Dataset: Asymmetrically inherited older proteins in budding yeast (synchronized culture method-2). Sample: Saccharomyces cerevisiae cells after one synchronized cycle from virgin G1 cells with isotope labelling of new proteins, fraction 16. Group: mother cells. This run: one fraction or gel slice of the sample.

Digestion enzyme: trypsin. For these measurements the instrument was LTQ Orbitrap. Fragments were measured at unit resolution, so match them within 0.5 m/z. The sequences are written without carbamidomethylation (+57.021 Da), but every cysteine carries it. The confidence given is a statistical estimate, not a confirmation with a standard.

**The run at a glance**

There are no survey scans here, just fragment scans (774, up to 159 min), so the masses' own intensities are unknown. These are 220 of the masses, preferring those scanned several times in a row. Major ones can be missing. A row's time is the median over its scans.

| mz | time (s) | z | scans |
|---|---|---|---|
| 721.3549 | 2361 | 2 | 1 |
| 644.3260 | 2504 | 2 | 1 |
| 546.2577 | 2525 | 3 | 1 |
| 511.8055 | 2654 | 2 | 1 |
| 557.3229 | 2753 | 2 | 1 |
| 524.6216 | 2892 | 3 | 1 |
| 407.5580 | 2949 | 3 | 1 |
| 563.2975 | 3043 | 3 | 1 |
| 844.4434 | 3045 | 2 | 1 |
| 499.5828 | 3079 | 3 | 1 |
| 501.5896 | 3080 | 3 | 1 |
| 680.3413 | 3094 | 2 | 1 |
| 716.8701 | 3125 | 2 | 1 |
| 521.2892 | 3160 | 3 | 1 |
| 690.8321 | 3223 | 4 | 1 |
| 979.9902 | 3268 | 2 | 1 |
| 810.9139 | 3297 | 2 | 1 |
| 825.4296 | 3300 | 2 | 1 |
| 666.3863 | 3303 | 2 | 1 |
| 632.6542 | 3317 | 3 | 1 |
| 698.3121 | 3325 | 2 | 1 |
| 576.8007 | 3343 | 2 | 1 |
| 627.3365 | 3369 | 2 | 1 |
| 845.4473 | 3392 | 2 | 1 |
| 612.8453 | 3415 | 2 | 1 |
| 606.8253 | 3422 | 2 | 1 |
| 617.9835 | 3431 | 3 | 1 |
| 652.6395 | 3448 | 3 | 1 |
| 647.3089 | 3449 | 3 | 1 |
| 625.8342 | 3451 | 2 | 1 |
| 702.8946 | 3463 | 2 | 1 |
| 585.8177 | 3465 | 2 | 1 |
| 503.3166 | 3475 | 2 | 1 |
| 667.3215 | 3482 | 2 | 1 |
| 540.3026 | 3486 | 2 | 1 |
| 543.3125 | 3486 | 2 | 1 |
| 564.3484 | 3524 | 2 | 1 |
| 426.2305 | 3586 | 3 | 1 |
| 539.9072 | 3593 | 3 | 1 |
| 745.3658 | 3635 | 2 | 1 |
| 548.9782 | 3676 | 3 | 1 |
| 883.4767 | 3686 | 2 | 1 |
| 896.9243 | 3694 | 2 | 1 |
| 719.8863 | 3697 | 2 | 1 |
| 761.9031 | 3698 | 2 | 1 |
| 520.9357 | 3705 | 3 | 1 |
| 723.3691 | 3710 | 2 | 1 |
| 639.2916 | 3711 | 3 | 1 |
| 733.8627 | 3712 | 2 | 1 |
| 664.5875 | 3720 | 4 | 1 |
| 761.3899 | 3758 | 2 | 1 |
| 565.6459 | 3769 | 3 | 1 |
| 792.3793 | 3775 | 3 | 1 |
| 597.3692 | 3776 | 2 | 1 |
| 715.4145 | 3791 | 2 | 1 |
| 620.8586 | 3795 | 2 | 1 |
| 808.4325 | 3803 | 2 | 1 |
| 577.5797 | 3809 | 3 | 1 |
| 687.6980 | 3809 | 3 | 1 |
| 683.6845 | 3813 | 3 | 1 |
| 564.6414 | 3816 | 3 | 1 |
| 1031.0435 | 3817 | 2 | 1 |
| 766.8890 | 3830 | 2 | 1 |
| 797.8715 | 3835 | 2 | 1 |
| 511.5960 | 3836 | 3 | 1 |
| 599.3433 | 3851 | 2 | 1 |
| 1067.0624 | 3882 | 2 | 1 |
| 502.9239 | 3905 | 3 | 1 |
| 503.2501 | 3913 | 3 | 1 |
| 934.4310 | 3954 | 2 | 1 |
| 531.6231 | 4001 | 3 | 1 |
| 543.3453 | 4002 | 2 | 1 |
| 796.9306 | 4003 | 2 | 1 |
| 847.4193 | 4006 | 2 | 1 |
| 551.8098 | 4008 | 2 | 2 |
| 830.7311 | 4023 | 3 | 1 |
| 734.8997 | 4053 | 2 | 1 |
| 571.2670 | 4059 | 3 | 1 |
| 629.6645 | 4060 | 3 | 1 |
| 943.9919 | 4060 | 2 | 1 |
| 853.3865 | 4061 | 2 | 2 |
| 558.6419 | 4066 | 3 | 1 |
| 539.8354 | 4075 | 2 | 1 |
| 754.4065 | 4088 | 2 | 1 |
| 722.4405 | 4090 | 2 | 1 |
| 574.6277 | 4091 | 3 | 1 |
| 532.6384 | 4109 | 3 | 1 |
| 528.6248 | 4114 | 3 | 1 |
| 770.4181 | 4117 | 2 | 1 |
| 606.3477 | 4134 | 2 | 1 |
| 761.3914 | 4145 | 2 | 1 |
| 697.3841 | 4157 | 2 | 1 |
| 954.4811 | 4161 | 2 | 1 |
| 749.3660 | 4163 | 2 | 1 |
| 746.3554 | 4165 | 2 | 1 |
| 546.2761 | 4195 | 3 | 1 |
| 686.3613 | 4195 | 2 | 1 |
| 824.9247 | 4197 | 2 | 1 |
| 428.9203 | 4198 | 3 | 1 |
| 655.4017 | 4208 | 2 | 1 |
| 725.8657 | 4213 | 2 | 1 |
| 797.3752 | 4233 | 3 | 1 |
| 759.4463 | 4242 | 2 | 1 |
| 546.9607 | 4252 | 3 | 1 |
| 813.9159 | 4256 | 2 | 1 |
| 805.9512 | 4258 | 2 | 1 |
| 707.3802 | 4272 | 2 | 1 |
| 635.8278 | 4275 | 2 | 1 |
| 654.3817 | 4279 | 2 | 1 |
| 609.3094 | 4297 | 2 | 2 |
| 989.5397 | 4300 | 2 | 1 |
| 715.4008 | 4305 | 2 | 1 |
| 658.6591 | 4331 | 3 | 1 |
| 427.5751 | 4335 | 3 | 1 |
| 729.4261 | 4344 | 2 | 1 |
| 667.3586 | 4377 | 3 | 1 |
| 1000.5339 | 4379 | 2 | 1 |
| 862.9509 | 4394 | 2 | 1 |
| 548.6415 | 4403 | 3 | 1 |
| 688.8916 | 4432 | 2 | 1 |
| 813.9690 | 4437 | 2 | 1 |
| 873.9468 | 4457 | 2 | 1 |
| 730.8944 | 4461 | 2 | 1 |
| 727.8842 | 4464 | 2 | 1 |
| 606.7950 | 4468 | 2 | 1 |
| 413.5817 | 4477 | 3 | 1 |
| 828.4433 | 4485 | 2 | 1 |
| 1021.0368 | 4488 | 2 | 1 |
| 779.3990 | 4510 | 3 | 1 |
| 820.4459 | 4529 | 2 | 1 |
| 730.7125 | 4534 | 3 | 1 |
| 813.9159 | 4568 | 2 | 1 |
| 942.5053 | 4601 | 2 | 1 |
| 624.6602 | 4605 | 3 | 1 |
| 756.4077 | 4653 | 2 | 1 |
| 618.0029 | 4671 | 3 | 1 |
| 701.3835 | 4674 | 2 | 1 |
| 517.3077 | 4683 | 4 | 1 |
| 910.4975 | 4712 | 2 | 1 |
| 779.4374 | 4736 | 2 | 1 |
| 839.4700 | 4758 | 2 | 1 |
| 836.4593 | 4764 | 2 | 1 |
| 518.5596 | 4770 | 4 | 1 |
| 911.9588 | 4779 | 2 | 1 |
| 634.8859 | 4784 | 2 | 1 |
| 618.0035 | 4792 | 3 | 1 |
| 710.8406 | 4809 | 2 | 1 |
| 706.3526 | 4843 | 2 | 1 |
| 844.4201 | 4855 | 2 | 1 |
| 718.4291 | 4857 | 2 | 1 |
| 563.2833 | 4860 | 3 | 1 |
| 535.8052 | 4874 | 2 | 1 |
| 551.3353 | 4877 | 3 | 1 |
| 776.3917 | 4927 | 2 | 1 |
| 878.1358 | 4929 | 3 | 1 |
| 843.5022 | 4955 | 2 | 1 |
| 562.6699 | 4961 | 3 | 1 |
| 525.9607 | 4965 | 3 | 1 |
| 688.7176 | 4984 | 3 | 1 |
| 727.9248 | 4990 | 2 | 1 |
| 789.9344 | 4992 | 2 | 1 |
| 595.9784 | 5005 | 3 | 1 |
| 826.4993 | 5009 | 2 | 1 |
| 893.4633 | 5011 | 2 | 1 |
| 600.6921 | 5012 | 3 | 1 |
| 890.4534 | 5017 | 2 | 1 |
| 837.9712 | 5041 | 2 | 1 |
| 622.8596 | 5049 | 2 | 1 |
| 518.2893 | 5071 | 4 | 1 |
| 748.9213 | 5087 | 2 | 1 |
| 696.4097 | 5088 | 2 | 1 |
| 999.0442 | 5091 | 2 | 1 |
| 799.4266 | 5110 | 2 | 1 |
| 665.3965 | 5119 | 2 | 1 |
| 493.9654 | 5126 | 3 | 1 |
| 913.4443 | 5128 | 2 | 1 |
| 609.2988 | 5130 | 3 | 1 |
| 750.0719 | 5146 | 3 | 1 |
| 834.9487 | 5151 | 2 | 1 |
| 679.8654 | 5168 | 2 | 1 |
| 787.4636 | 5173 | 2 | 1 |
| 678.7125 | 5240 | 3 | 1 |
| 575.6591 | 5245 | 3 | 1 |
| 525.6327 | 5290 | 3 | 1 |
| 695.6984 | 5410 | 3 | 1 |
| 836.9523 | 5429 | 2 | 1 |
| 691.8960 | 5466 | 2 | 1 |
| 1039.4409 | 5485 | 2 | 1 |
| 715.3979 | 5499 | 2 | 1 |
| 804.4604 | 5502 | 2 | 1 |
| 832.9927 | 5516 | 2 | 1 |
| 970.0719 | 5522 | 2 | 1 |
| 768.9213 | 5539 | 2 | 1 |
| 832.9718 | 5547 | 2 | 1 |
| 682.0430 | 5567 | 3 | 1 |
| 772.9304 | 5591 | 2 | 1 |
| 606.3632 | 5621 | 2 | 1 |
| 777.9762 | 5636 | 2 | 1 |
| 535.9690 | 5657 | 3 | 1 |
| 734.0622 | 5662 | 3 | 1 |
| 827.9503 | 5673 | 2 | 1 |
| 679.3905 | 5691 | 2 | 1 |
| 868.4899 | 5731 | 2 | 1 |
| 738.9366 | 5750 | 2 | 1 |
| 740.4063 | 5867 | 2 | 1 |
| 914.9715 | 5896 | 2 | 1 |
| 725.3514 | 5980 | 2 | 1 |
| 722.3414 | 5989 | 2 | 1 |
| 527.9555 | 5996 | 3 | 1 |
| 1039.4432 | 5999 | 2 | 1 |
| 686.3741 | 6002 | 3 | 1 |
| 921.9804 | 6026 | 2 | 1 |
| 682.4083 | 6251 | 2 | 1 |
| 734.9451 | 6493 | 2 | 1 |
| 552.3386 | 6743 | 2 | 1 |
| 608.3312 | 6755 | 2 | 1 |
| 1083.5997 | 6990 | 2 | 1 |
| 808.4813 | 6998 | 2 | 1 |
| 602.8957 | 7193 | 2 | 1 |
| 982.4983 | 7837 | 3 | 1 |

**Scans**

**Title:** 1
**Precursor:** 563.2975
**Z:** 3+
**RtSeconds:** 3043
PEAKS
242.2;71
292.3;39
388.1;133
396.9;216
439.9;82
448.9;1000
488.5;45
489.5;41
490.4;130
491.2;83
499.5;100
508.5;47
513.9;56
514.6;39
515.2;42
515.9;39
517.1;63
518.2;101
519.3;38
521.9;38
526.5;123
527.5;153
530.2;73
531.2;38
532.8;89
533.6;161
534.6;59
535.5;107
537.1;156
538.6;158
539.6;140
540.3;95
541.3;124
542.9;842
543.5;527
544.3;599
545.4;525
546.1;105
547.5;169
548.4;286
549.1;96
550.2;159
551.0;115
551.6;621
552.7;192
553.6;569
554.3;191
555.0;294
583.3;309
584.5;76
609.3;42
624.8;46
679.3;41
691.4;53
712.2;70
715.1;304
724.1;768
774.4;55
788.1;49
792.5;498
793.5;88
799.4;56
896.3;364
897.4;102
Fragment annotation: 583.3 is y6, 292.3 is y6++, 712.2 is y7, 799.4 is y8, 896.3 is y9, 448.9 is y9++, 499.5 is y10++, 724.1 is y14++, 788.1 is y15++, 242.2 is b2, 691.4 is b6, 792.5 is b7, 396.9 is b7++, 553.6 is b10++, 490.4 is y10-H2O++, 774.4 is b7-H2O, 544.3 is b10-H2O++, 584.5 is y6 13C, 793.5 is b7 13C, 897.4 is y9 13C
Candidate peptides:
1. LQAQHLTPSEPNAGPK - very high
Source protein: Succinate/fumarate mitochondrial transporter (SFC1, P33303)

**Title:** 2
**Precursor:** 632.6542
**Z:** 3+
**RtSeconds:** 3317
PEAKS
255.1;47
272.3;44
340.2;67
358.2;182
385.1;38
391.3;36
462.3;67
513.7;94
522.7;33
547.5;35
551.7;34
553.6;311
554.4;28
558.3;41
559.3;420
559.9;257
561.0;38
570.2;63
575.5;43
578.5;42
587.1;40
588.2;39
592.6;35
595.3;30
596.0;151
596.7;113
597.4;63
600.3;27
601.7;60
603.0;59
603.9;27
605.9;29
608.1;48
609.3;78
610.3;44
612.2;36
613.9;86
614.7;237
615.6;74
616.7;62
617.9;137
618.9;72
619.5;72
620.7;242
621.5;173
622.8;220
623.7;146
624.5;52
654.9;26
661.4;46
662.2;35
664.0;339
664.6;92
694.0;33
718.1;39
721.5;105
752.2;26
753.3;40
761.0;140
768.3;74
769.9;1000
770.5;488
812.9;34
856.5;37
Fragment annotation: 391.3 is y3, 462.3 is y4, 575.5 is y5, 856.5 is y8, 664.0 is y13++, 721.5 is y14++, 769.9 is y15++, 559.3 is y16+++, 358.2 is b3, 570.2 is b5, 761.0 is y15-H2O++, 513.7 is y15+++ or y10-H2O++
Candidate peptides:
1. YGHPDGPQSTSHGIALPR[+6.0201] - very high
Source protein: Protein translocation protein SEC63 (SEC63, P14906)

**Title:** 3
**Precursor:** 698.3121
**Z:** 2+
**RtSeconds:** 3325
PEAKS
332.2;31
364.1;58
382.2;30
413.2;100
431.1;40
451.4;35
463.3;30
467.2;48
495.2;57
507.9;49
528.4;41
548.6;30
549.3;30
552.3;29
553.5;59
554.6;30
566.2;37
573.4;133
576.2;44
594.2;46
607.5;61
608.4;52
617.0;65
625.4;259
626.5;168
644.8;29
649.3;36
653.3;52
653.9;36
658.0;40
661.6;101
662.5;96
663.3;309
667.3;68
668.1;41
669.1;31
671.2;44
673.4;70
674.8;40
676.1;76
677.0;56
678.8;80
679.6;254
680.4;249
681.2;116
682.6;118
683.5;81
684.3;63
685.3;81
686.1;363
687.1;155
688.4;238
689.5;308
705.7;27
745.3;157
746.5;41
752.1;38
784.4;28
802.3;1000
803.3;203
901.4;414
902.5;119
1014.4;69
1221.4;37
Fragment annotation: 413.2 is y3, 528.4 is y4, 688.4 is y5, 745.3 is y6, 802.3 is y7, 901.4 is y8, 507.9 is y9++, 573.4 is y10++, 382.2 is b3, 495.2 is b4, 594.2 is b5, 1221.4 is b11, 671.2 is y5-NH3, 784.4 is y7-H2O, 364.1 is b3-H2O, 467.2 is a4, 566.2 is a5, 689.5 is prec-H2O++, 803.3 is y7 13C, 902.5 is y8 13C
Candidate peptides:
1. YSMLVGGCDTHR - very high
Source protein: Nicotinate-nucleotide pyrophosphorylase [carboxylating] (BNA6, P43619)

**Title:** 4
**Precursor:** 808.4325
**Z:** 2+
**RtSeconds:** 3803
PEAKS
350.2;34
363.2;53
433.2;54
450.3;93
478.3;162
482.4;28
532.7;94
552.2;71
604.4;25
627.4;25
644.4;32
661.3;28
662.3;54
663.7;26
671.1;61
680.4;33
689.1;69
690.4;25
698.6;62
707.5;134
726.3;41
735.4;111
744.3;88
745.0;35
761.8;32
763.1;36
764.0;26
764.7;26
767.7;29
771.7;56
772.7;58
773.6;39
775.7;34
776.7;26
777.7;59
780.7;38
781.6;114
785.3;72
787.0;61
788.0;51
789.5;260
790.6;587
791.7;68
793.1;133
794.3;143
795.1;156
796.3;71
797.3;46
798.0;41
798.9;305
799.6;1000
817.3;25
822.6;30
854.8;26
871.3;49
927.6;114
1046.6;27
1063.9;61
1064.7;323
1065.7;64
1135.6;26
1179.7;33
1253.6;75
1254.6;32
Fragment annotation: 482.4 is y4, 927.6 is y8, 1064.7 is y9, 532.7 is y9++, 1179.7 is y10, 707.5 is y12++, 552.2 is b5, 1046.6 is y9-H2O, 661.3 is a6, 799.6 is prec-H2O++, 1065.7 is y9 13C
Candidate peptides:
1. AMSFDHK[+6.0201]PTLLSEK[+6.0201] - very high
Source protein: Protein phosphatase 2C homolog 3 (PTC3, P34221)

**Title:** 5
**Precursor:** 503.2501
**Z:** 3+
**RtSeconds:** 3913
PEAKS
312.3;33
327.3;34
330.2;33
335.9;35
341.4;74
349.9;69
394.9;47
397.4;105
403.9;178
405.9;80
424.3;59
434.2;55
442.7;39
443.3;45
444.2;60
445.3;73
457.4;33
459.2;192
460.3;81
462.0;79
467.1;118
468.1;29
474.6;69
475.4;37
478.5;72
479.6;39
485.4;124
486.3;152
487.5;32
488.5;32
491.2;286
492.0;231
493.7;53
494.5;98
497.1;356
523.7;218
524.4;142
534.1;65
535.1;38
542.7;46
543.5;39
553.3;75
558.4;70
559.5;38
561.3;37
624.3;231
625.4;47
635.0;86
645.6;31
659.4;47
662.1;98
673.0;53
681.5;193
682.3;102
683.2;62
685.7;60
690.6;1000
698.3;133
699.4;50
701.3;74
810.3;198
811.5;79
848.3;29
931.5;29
Fragment annotation: 424.3 is y3, 553.3 is y4, 810.3 is y6, 405.9 is y6++, 523.7 is y8++, 662.1 is y10++, 690.6 is y11++, 561.3 is b5, 698.3 is b6, 444.2 is b4-H2O, 624.3 is y5 or b10++, 681.5 is b11++ or y11-H2O++, 497.1 is prec-H2O+++, 699.4 is b6 13C, 811.5 is y6 13C
Candidate peptides:
1. KGFEVHWAEYNK - very high
Source protein: ATP-dependent 6-phosphofructokinase subunit alpha (PFK1, P16861)

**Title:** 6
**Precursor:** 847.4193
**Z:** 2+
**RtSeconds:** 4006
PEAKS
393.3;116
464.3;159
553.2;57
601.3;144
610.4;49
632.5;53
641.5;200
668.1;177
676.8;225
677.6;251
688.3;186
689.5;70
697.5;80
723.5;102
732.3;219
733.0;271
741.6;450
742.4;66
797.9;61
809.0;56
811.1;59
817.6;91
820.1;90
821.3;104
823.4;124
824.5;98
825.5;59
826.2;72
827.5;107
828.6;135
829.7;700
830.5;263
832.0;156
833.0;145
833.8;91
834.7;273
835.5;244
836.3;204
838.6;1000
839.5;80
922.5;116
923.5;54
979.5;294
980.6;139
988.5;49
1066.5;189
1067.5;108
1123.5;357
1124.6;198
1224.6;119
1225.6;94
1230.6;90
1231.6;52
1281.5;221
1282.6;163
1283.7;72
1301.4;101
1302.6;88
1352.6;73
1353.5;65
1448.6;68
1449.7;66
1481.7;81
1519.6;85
Fragment annotation: 393.3 is y3, 464.3 is y4, 601.3 is y5, 688.3 is y6, 922.5 is y8, 979.5 is y9, 1066.5 is y10, 1123.5 is y11, 1224.6 is y12, 1281.5 is y13, 641.5 is y13++, 1352.6 is y14, 676.8 is y14++, 1481.7 is y15, 741.6 is y15++, 797.9 is y16++, 1230.6 is b13, 1448.6 is b15, 1519.6 is b16, 610.4 is b7-H2O, 988.5 is b11-H2O, 838.6 is prec-H2O++, 689.5 is y6 13C, 923.5 is y8 13C, 980.6 is y9 13C, 1067.5 is y10 13C, 1124.6 is y11 13C, 1225.6 is y12 13C, 1231.6 is b13 13C, 1282.6 is y13 13C, 1353.5 is y14 13C, 1449.7 is b15 13C
Candidate peptides:
1. VIEAGTGSGSFSHAFAR - very high
Source protein: tRNA (adenine(58)-N(1))-methyltransferase catalytic subunit TRM61 (GCD14, P46959)

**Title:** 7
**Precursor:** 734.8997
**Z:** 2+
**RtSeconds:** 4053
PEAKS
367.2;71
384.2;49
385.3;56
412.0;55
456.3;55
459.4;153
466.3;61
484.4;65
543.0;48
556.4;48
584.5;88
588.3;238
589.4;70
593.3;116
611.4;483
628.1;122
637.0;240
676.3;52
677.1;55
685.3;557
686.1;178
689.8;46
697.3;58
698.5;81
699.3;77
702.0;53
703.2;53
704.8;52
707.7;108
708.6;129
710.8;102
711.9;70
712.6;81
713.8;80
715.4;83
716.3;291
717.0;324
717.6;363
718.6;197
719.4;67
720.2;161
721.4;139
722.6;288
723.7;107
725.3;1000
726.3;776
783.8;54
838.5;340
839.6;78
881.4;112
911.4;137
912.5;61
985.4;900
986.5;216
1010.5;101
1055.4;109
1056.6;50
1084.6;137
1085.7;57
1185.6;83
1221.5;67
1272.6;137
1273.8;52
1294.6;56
Fragment annotation: 459.4 is y4, 588.3 is y5, 725.3 is y6, 838.5 is y7, 985.4 is y8, 1084.6 is y9, 543.0 is y9++, 1185.6 is y10, 593.3 is y10++, 1272.6 is y11, 637.0 is y11++, 685.3 is y12++, 385.3 is b4, 881.4 is b8, 1010.5 is b9, 1294.6 is b12, 676.3 is y12-H2O++, 367.2 is b4-H2O, 466.3 is b5-H2O, 456.3 is a5, 589.4 is y5 13C, 839.6 is y7 13C, 986.5 is y8 13C, 1085.7 is y9 13C, 1273.8 is y11 13C
Candidate peptides:
1. VPSTVFIHENGIR - very high
Source protein: FACT complex subunit SPT16 (SPT16, P32558)

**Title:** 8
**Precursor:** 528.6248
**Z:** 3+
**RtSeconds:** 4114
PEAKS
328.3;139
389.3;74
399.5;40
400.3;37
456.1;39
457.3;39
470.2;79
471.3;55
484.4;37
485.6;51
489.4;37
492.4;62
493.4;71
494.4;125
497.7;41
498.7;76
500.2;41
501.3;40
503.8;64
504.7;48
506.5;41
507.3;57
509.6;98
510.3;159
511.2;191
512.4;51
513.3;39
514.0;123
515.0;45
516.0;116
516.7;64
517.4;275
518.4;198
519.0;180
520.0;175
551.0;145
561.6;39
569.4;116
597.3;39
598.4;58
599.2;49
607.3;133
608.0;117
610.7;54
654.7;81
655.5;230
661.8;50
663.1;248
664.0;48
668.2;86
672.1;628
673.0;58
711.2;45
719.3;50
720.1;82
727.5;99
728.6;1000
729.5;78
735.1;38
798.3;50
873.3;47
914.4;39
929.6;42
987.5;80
Fragment annotation: 389.3 is y3, 655.5 is y5, 328.3 is y5++, 873.3 is y7, 987.5 is y8, 494.4 is y8++, 551.0 is y9++, 607.3 is y10++, 672.1 is y11++, 728.6 is y12++, 484.4 is b4, 929.6 is b8, 569.4 is a5
Candidate peptides:
1. KLELINSMHETIR - very high
Source protein: Coatomer subunit alpha (COP1, P53622)

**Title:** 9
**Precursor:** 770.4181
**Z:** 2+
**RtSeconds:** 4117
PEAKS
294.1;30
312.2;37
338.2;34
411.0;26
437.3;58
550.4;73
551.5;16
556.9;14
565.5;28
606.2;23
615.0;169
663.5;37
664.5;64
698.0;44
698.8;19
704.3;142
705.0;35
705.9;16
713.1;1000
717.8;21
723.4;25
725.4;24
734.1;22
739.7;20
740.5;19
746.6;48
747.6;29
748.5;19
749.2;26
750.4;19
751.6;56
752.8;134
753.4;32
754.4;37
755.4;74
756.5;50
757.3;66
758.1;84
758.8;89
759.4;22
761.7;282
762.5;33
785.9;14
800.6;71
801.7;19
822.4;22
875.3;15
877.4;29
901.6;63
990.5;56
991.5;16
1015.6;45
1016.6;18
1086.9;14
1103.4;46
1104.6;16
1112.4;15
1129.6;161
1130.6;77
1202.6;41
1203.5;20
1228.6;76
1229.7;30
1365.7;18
Fragment annotation: 338.2 is y2, 437.3 is y3, 550.4 is y4, 663.5 is y5, 800.6 is y6, 901.6 is y7, 1015.6 is y8, 1129.6 is y9, 565.5 is y9++, 1228.6 is y10, 615.0 is y10++, 664.5 is y11++, 713.1 is y12++, 312.2 is b3, 411.0 is b4, 877.4 is b8, 990.5 is b9, 1202.6 is b11, 1365.7 is b12, 294.1 is b3-H2O, 723.4 is b7-NH3, 704.3 is y12-H2O++ or y12-NH3++, 761.7 is prec-H2O++, 551.5 is y4 13C, 801.7 is y6 13C, 991.5 is b9 13C, 1016.6 is y8 13C, 1130.6 is y9 13C, 1203.5 is b11 13C, 1229.7 is y10 13C
Candidate peptides:
1. DPVVNNTHIIVYR - very high
Source protein: Inorganic phosphate transporter PHO86 (PHO86, P46956)

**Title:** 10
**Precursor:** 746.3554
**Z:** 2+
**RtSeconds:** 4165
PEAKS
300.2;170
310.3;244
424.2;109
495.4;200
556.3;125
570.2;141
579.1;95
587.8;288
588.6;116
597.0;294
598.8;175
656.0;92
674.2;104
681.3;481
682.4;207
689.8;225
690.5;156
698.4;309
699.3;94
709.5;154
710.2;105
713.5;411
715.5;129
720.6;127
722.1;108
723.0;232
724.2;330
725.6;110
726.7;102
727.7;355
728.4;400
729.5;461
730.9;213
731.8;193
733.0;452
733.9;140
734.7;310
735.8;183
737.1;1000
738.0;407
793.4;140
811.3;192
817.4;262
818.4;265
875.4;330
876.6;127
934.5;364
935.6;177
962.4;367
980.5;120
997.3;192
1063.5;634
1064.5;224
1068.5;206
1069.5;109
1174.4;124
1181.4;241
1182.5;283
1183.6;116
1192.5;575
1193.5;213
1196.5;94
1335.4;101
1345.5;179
Fragment annotation: 424.2 is y3, 495.4 is y4, 681.3 is y5, 818.4 is y6, 875.4 is y7, 962.4 is y8, 1063.5 is y9, 1192.5 is y10, 597.0 is y10++, 689.8 is y11++, 300.2 is b2, 674.2 is b6, 811.3 is b7, 1068.5 is b9, 1182.5 is b10, 1345.5 is b11, 793.4 is b7-H2O, 737.1 is prec-H2O++, 682.4 is y5 13C, 876.6 is y7 13C, 1064.5 is y9 13C, 1069.5 is b9 13C, 1183.6 is b10 13C, 1193.5 is y10 13C
Candidate peptides:
1. LWETSGHWANYK - very high
Source protein: Threonine--tRNA ligase, cytoplasmic (THS1, P04801)

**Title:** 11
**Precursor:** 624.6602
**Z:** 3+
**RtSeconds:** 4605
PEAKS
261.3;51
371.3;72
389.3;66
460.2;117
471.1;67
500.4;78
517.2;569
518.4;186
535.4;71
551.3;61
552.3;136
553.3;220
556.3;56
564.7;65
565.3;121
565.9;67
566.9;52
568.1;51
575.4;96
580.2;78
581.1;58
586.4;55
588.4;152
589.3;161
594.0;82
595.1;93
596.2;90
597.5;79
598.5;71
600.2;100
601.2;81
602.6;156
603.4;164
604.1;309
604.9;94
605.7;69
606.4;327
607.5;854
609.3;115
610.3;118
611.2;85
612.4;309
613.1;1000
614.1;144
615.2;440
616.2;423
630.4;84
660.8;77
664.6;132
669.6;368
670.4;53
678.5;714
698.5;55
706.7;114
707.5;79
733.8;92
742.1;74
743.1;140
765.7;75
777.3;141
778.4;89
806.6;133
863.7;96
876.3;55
Fragment annotation: 261.3 is y2, 389.3 is y3, 460.2 is y4, 517.2 is y5, 630.4 is y6, 551.3 is b5, 565.3 is b10++, 678.5 is b12++, 706.7 is b13++, 806.6 is b15++, 863.7 is b16++, 612.4 is y6-H2O, 518.4 is y5 13C
Candidate peptides:
1. GHLENISYNTLIGAQNK - very high
Source protein: Homocitrate dehydratase, mitochondrial (ACO2, P39533)

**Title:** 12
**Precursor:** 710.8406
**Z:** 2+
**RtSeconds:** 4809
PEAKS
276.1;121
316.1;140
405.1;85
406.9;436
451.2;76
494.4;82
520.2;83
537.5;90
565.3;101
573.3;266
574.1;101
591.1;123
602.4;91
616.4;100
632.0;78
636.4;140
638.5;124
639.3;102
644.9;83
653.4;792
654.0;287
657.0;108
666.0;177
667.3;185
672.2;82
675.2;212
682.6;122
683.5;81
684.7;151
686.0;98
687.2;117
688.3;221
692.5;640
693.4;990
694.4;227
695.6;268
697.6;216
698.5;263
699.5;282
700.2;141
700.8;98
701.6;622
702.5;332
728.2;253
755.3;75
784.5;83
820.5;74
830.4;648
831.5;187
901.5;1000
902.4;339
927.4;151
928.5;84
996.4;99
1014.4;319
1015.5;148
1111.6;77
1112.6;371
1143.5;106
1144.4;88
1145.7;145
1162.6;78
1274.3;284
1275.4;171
Fragment annotation: 494.4 is y4, 565.3 is y5, 636.4 is y6, 693.4 is y7, 830.4 is y8, 901.5 is y9, 451.2 is y9++, 1014.4 is y10, 1145.7 is y11, 653.4 is y12++, 276.1 is b2, 406.9 is b3, 520.2 is b4, 591.1 is b5, 728.2 is b6, 927.4 is b9, 1274.3 is b12, 996.4 is b10-H2O, 1143.5 is b11-H2O, 573.3 is b5-H2O or y11++, 701.6 is prec-H2O++, 694.4 is y7 13C, 831.5 is y8 13C, 902.4 is y9 13C, 928.5 is b9 13C, 1015.5 is y10 13C, 1144.4 is b11-H2O 13C, 1275.4 is b12 13C
Candidate peptides:
1. DCMIAHGAASFLK - very high
Source protein: DNA-directed RNA polymerase II subunit RPB2 (RPB2, P08518)

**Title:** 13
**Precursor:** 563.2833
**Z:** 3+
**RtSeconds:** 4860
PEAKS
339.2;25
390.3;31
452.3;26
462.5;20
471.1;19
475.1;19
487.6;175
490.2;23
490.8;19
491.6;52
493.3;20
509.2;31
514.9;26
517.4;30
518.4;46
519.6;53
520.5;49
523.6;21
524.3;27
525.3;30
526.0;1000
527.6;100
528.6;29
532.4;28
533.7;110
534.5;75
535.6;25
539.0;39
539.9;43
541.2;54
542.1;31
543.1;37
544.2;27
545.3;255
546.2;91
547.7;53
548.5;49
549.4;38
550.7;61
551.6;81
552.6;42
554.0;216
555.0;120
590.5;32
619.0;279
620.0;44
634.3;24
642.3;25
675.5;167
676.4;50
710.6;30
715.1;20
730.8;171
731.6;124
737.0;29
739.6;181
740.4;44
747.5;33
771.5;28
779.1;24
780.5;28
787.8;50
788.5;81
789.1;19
Fragment annotation: 642.3 is y5, 533.7 is y9++, 619.0 is y11++, 675.5 is y12++, 739.6 is y13++, 526.0 is y14+++, 339.2 is b3, 452.3 is b4, 780.5 is b8
Candidate peptides:
1. LPQLGLSAEHGCFMK - very high
Source protein: Trehalose-phosphatase (TPS2, P31688)

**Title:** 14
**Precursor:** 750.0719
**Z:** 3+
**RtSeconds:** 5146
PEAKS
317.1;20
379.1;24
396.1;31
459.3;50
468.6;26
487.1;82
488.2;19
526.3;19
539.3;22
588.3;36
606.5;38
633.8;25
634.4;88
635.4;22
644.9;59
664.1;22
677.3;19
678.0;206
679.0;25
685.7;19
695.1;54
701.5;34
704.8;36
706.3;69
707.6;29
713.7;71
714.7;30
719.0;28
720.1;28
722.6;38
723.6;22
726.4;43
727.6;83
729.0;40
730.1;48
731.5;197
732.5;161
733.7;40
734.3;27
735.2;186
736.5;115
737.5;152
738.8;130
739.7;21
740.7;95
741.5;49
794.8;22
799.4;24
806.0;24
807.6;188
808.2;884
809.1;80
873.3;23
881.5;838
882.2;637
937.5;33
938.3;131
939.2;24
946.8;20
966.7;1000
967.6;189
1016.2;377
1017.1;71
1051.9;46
Fragment annotation: 695.1 is y13++, 808.2 is y15++, 881.5 is y16++, 938.3 is y17++, 966.7 is y18++, 1016.2 is y19++, 678.0 is y19+++, 634.4 is b6, 731.5 is b7, 738.8 is b14++, 635.4 is b6 13C
Candidate peptides:
1. GCVGIFPEGGSHDR[+6.0201]PSLLPIK[+6.0201] - very high
Source protein: Glycerol-3-phosphate O-acyltransferase 2 (GPT2, P36148)

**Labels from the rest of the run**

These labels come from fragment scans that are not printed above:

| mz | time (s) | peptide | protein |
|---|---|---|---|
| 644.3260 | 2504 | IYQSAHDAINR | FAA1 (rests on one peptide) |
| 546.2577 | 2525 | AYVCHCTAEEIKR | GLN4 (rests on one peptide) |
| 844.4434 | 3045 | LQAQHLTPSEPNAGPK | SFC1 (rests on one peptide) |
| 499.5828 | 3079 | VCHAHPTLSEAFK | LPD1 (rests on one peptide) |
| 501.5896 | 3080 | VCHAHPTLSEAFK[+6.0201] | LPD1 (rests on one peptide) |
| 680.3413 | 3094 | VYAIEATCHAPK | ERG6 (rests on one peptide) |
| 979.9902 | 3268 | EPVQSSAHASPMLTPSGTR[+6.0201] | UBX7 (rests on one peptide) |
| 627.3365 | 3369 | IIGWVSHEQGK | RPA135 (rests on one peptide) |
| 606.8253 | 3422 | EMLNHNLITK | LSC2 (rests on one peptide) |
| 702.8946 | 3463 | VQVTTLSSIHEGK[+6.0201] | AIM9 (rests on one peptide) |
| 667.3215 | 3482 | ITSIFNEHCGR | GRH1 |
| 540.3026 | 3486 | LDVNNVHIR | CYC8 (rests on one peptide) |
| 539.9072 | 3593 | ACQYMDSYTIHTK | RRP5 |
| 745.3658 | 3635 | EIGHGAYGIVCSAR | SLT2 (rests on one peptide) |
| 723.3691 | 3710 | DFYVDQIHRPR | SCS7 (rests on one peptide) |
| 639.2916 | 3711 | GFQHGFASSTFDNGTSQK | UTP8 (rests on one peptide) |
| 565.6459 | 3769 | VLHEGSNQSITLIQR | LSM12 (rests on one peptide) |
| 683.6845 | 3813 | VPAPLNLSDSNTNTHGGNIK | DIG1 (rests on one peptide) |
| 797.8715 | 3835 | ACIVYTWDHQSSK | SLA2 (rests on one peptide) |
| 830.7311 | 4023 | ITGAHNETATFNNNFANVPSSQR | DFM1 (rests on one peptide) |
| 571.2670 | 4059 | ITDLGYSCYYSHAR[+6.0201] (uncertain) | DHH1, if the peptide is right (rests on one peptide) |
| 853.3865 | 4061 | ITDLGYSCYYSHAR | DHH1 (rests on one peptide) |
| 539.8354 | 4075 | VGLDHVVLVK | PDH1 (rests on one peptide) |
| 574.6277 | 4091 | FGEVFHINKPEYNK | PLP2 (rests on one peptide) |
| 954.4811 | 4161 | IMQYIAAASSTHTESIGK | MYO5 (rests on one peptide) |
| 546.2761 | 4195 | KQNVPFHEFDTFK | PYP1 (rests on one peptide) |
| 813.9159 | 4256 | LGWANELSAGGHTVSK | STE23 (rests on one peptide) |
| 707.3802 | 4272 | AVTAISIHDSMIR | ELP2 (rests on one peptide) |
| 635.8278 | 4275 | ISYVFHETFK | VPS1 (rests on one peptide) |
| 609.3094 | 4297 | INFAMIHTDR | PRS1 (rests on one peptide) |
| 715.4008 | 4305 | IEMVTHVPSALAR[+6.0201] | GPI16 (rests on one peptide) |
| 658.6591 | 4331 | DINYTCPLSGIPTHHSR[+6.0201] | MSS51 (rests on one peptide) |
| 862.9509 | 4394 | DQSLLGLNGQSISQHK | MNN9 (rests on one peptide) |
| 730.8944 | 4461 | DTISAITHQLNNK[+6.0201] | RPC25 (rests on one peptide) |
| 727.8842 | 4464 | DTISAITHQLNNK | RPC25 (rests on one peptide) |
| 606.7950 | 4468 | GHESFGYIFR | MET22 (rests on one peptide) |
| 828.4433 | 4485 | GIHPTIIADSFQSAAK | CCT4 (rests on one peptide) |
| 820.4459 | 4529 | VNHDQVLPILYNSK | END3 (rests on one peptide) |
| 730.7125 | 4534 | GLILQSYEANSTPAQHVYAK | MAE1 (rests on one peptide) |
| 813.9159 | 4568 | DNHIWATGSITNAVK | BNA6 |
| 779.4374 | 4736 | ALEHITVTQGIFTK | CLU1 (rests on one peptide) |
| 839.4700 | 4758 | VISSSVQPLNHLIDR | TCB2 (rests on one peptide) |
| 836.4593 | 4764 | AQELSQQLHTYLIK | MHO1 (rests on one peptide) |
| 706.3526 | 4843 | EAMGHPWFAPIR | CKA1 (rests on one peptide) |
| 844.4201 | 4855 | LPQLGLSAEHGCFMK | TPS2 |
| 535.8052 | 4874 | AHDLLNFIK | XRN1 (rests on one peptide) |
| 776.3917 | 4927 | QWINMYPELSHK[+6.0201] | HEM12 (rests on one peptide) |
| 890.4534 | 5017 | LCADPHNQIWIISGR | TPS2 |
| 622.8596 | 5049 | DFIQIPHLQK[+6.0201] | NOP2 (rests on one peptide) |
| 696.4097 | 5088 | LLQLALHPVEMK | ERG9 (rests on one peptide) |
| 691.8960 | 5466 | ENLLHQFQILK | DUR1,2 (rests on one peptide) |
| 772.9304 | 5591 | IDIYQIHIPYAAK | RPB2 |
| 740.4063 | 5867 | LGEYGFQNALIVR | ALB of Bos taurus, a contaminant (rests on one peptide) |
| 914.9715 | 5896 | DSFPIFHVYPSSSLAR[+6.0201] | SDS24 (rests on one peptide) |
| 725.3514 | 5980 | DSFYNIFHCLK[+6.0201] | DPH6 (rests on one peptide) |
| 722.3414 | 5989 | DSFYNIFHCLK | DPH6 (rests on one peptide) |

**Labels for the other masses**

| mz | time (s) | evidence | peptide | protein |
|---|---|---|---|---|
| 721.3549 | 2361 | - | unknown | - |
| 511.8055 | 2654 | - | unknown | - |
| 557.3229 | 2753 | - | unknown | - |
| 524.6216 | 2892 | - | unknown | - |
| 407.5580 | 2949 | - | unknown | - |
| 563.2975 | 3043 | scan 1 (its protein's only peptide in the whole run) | LQAQHLTPSEPNAGPK | SFC1 (rests on one peptide) |
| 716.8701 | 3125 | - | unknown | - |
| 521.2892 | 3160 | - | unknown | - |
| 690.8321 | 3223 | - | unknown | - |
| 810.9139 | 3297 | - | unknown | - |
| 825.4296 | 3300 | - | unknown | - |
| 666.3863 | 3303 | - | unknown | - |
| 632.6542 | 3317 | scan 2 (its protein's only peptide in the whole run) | YGHPDGPQSTSHGIALPR[+6.0201] | SEC63 (rests on one peptide) |
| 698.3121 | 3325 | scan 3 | YSMLVGGCDTHR | BNA6 |
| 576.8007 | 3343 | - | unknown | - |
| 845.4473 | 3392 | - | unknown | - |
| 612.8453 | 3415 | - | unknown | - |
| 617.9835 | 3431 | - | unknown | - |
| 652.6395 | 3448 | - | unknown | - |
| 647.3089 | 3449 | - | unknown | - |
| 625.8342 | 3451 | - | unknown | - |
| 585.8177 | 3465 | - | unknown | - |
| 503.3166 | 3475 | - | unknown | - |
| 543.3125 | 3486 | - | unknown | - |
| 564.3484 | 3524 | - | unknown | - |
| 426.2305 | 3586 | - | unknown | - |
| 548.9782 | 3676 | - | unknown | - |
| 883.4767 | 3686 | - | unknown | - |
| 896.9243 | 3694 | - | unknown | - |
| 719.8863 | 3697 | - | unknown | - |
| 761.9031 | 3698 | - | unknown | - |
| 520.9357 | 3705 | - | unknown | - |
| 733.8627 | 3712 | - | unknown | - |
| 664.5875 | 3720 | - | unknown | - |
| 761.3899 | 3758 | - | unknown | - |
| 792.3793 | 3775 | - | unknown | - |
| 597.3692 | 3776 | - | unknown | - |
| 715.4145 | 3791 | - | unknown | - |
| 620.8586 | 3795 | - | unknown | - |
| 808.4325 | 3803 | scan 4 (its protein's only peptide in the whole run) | AMSFDHK[+6.0201]PTLLSEK[+6.0201] | PTC3 (rests on one peptide) |
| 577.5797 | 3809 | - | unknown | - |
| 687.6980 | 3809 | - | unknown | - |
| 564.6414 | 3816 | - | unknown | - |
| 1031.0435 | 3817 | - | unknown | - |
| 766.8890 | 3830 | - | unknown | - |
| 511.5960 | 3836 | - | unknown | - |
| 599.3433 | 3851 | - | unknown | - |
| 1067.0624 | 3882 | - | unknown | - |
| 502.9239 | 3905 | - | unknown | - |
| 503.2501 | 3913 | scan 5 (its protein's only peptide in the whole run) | KGFEVHWAEYNK | PFK1 (rests on one peptide) |
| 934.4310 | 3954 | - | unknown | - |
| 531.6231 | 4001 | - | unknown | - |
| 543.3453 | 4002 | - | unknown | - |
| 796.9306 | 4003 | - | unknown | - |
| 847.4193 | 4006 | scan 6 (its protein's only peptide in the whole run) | VIEAGTGSGSFSHAFAR | GCD14 (rests on one peptide) |
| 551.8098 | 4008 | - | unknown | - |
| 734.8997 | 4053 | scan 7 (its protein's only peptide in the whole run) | VPSTVFIHENGIR | SPT16 (rests on one peptide) |
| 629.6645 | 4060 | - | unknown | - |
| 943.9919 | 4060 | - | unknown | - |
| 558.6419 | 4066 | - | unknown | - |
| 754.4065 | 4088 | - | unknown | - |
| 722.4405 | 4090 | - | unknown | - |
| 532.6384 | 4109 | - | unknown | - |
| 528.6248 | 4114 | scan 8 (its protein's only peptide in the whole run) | KLELINSMHETIR | COP1 (rests on one peptide) |
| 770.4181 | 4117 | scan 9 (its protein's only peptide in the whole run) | DPVVNNTHIIVYR | PHO86 (rests on one peptide) |
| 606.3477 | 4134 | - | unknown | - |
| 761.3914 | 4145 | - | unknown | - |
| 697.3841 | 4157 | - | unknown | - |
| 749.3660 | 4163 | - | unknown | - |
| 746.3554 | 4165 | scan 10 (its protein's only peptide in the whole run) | LWETSGHWANYK | THS1 (rests on one peptide) |
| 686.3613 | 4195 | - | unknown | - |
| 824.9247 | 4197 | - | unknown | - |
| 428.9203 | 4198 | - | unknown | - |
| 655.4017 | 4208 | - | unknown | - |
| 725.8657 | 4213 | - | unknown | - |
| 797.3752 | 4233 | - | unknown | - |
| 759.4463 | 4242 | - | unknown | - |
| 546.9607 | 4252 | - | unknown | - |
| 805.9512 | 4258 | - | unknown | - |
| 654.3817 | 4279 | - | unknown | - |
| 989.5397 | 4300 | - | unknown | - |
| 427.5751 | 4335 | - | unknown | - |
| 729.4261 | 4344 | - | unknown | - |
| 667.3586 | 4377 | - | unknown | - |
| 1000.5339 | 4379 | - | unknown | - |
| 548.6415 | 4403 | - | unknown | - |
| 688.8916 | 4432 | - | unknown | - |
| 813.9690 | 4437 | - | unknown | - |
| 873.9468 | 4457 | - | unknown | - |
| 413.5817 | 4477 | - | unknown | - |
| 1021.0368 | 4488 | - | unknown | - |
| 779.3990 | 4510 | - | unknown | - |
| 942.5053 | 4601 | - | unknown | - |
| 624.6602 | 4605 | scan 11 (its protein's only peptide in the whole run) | GHLENISYNTLIGAQNK | ACO2 (rests on one peptide) |
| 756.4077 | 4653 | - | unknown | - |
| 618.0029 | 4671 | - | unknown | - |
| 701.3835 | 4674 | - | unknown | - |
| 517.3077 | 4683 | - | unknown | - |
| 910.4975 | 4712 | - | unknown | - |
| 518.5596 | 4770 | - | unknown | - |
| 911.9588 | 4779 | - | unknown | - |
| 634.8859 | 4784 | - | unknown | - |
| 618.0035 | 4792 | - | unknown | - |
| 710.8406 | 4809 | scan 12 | DCMIAHGAASFLK | RPB2 |
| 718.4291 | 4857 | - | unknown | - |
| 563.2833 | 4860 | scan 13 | LPQLGLSAEHGCFMK | TPS2 |
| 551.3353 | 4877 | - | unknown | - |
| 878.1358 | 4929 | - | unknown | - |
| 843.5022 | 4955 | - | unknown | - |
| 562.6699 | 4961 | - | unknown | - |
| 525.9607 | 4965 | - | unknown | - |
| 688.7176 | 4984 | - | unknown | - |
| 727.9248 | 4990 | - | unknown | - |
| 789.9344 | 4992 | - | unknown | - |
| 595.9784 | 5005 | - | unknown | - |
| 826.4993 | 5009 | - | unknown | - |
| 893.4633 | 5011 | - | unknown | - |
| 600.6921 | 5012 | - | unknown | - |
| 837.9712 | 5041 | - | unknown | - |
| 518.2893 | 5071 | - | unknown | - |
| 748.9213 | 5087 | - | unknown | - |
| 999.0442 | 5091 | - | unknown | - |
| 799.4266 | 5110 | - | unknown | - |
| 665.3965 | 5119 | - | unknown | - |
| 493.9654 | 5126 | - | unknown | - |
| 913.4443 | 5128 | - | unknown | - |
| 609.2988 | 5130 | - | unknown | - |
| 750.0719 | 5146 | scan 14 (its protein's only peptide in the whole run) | GCVGIFPEGGSHDR[+6.0201]PSLLPIK[+6.0201] | GPT2 (rests on one peptide) |
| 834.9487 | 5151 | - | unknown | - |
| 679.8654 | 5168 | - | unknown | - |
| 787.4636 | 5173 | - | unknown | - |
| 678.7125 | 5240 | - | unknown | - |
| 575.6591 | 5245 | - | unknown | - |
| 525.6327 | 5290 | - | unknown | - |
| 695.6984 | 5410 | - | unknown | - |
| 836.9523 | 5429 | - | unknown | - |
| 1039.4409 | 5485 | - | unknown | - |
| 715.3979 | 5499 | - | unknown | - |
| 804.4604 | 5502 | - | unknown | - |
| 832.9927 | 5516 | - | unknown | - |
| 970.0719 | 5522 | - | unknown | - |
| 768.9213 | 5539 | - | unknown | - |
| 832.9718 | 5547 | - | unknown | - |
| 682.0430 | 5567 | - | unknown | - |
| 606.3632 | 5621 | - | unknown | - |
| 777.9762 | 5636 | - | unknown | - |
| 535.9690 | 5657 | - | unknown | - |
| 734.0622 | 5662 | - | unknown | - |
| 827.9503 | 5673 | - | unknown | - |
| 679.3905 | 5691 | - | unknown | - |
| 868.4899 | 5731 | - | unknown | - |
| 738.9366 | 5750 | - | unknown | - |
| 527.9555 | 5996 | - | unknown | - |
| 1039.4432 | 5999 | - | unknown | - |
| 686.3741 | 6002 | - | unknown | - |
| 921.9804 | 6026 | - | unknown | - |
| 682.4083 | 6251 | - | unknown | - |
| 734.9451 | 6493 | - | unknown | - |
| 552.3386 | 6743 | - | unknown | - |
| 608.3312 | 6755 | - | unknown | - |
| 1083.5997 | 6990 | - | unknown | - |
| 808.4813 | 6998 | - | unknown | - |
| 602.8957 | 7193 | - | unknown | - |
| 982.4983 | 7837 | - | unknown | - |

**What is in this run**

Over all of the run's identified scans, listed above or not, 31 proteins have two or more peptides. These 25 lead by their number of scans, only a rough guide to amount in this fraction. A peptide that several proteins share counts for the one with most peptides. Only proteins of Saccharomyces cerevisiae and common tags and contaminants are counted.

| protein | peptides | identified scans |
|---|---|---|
| Elongation factor 1-alpha (TEF1, P02994) | 4 | 35 |
| DNA-directed RNA polymerase II subunit RPB2 (RPB2, P08518) | 3 | 4 |
| Phosphoribosylformylglycinamidine synthase (ADE6, P38972) | 3 | 4 |
| Pyruvate kinase 1 (CDC19, P00549) | 2 | 4 |
| Large ribosomal subunit protein uL4A (RPL4A, P10664) (or a close relative) | 3 | 3 |
| Cytochrome c peroxidase, mitochondrial (CCP1, P00431) | 3 | 3 |
| Acetyl-CoA hydrolase (ACH1, P32316) | 2 | 3 |
| Nuclear localization sequence-binding protein (NSR1, P27476) | 2 | 3 |
| NADPH dehydrogenase 2 (OYE2, Q03558) | 2 | 3 |
| Trehalose-phosphatase (TPS2, P31688) | 2 | 3 |
| 2-oxoglutarate dehydrogenase, mitochondrial (KGD1, P20967) | 2 | 3 |
| rRNA biogenesis protein RRP5 (RRP5, Q05022) | 2 | 3 |
| Carboxypeptidase S (CPS1, P27614) | 2 | 3 |
| Fructose-bisphosphate aldolase (FBA1, P14540) | 2 | 3 |
| Fumarate reductase 1 (FRD1, P32614) | 2 | 3 |
| Large ribosomal subunit protein eL19A (RPL19A, P0CX82) | 2 | 3 |
| Small ribosomal subunit protein eS8A (RPS8A, P0CX39) | 2 | 3 |
| Phosphoglycerate kinase (PGK1, P00560) | 2 | 3 |
| Ribosome-associated molecular chaperone SSB2 (SSB2, P40150) (or a close relative) | 2 | 2 |
| Nicotinate-nucleotide pyrophosphorylase [carboxylating] (BNA6, P43619) | 2 | 2 |
| Glyceraldehyde-3-phosphate dehydrogenase 1 (TDH1, P00360) | 2 | 2 |
| ATP-dependent 6-phosphofructokinase subunit beta (PFK2, P16862) | 2 | 2 |
| Elongation factor 2 (EFT1, P32324) | 2 | 2 |
| 6-phosphogluconolactonase 3 (SOL3, P38858) | 2 | 2 |
| GRASP65 homolog protein 1 (GRH1, Q04410) | 2 | 2 |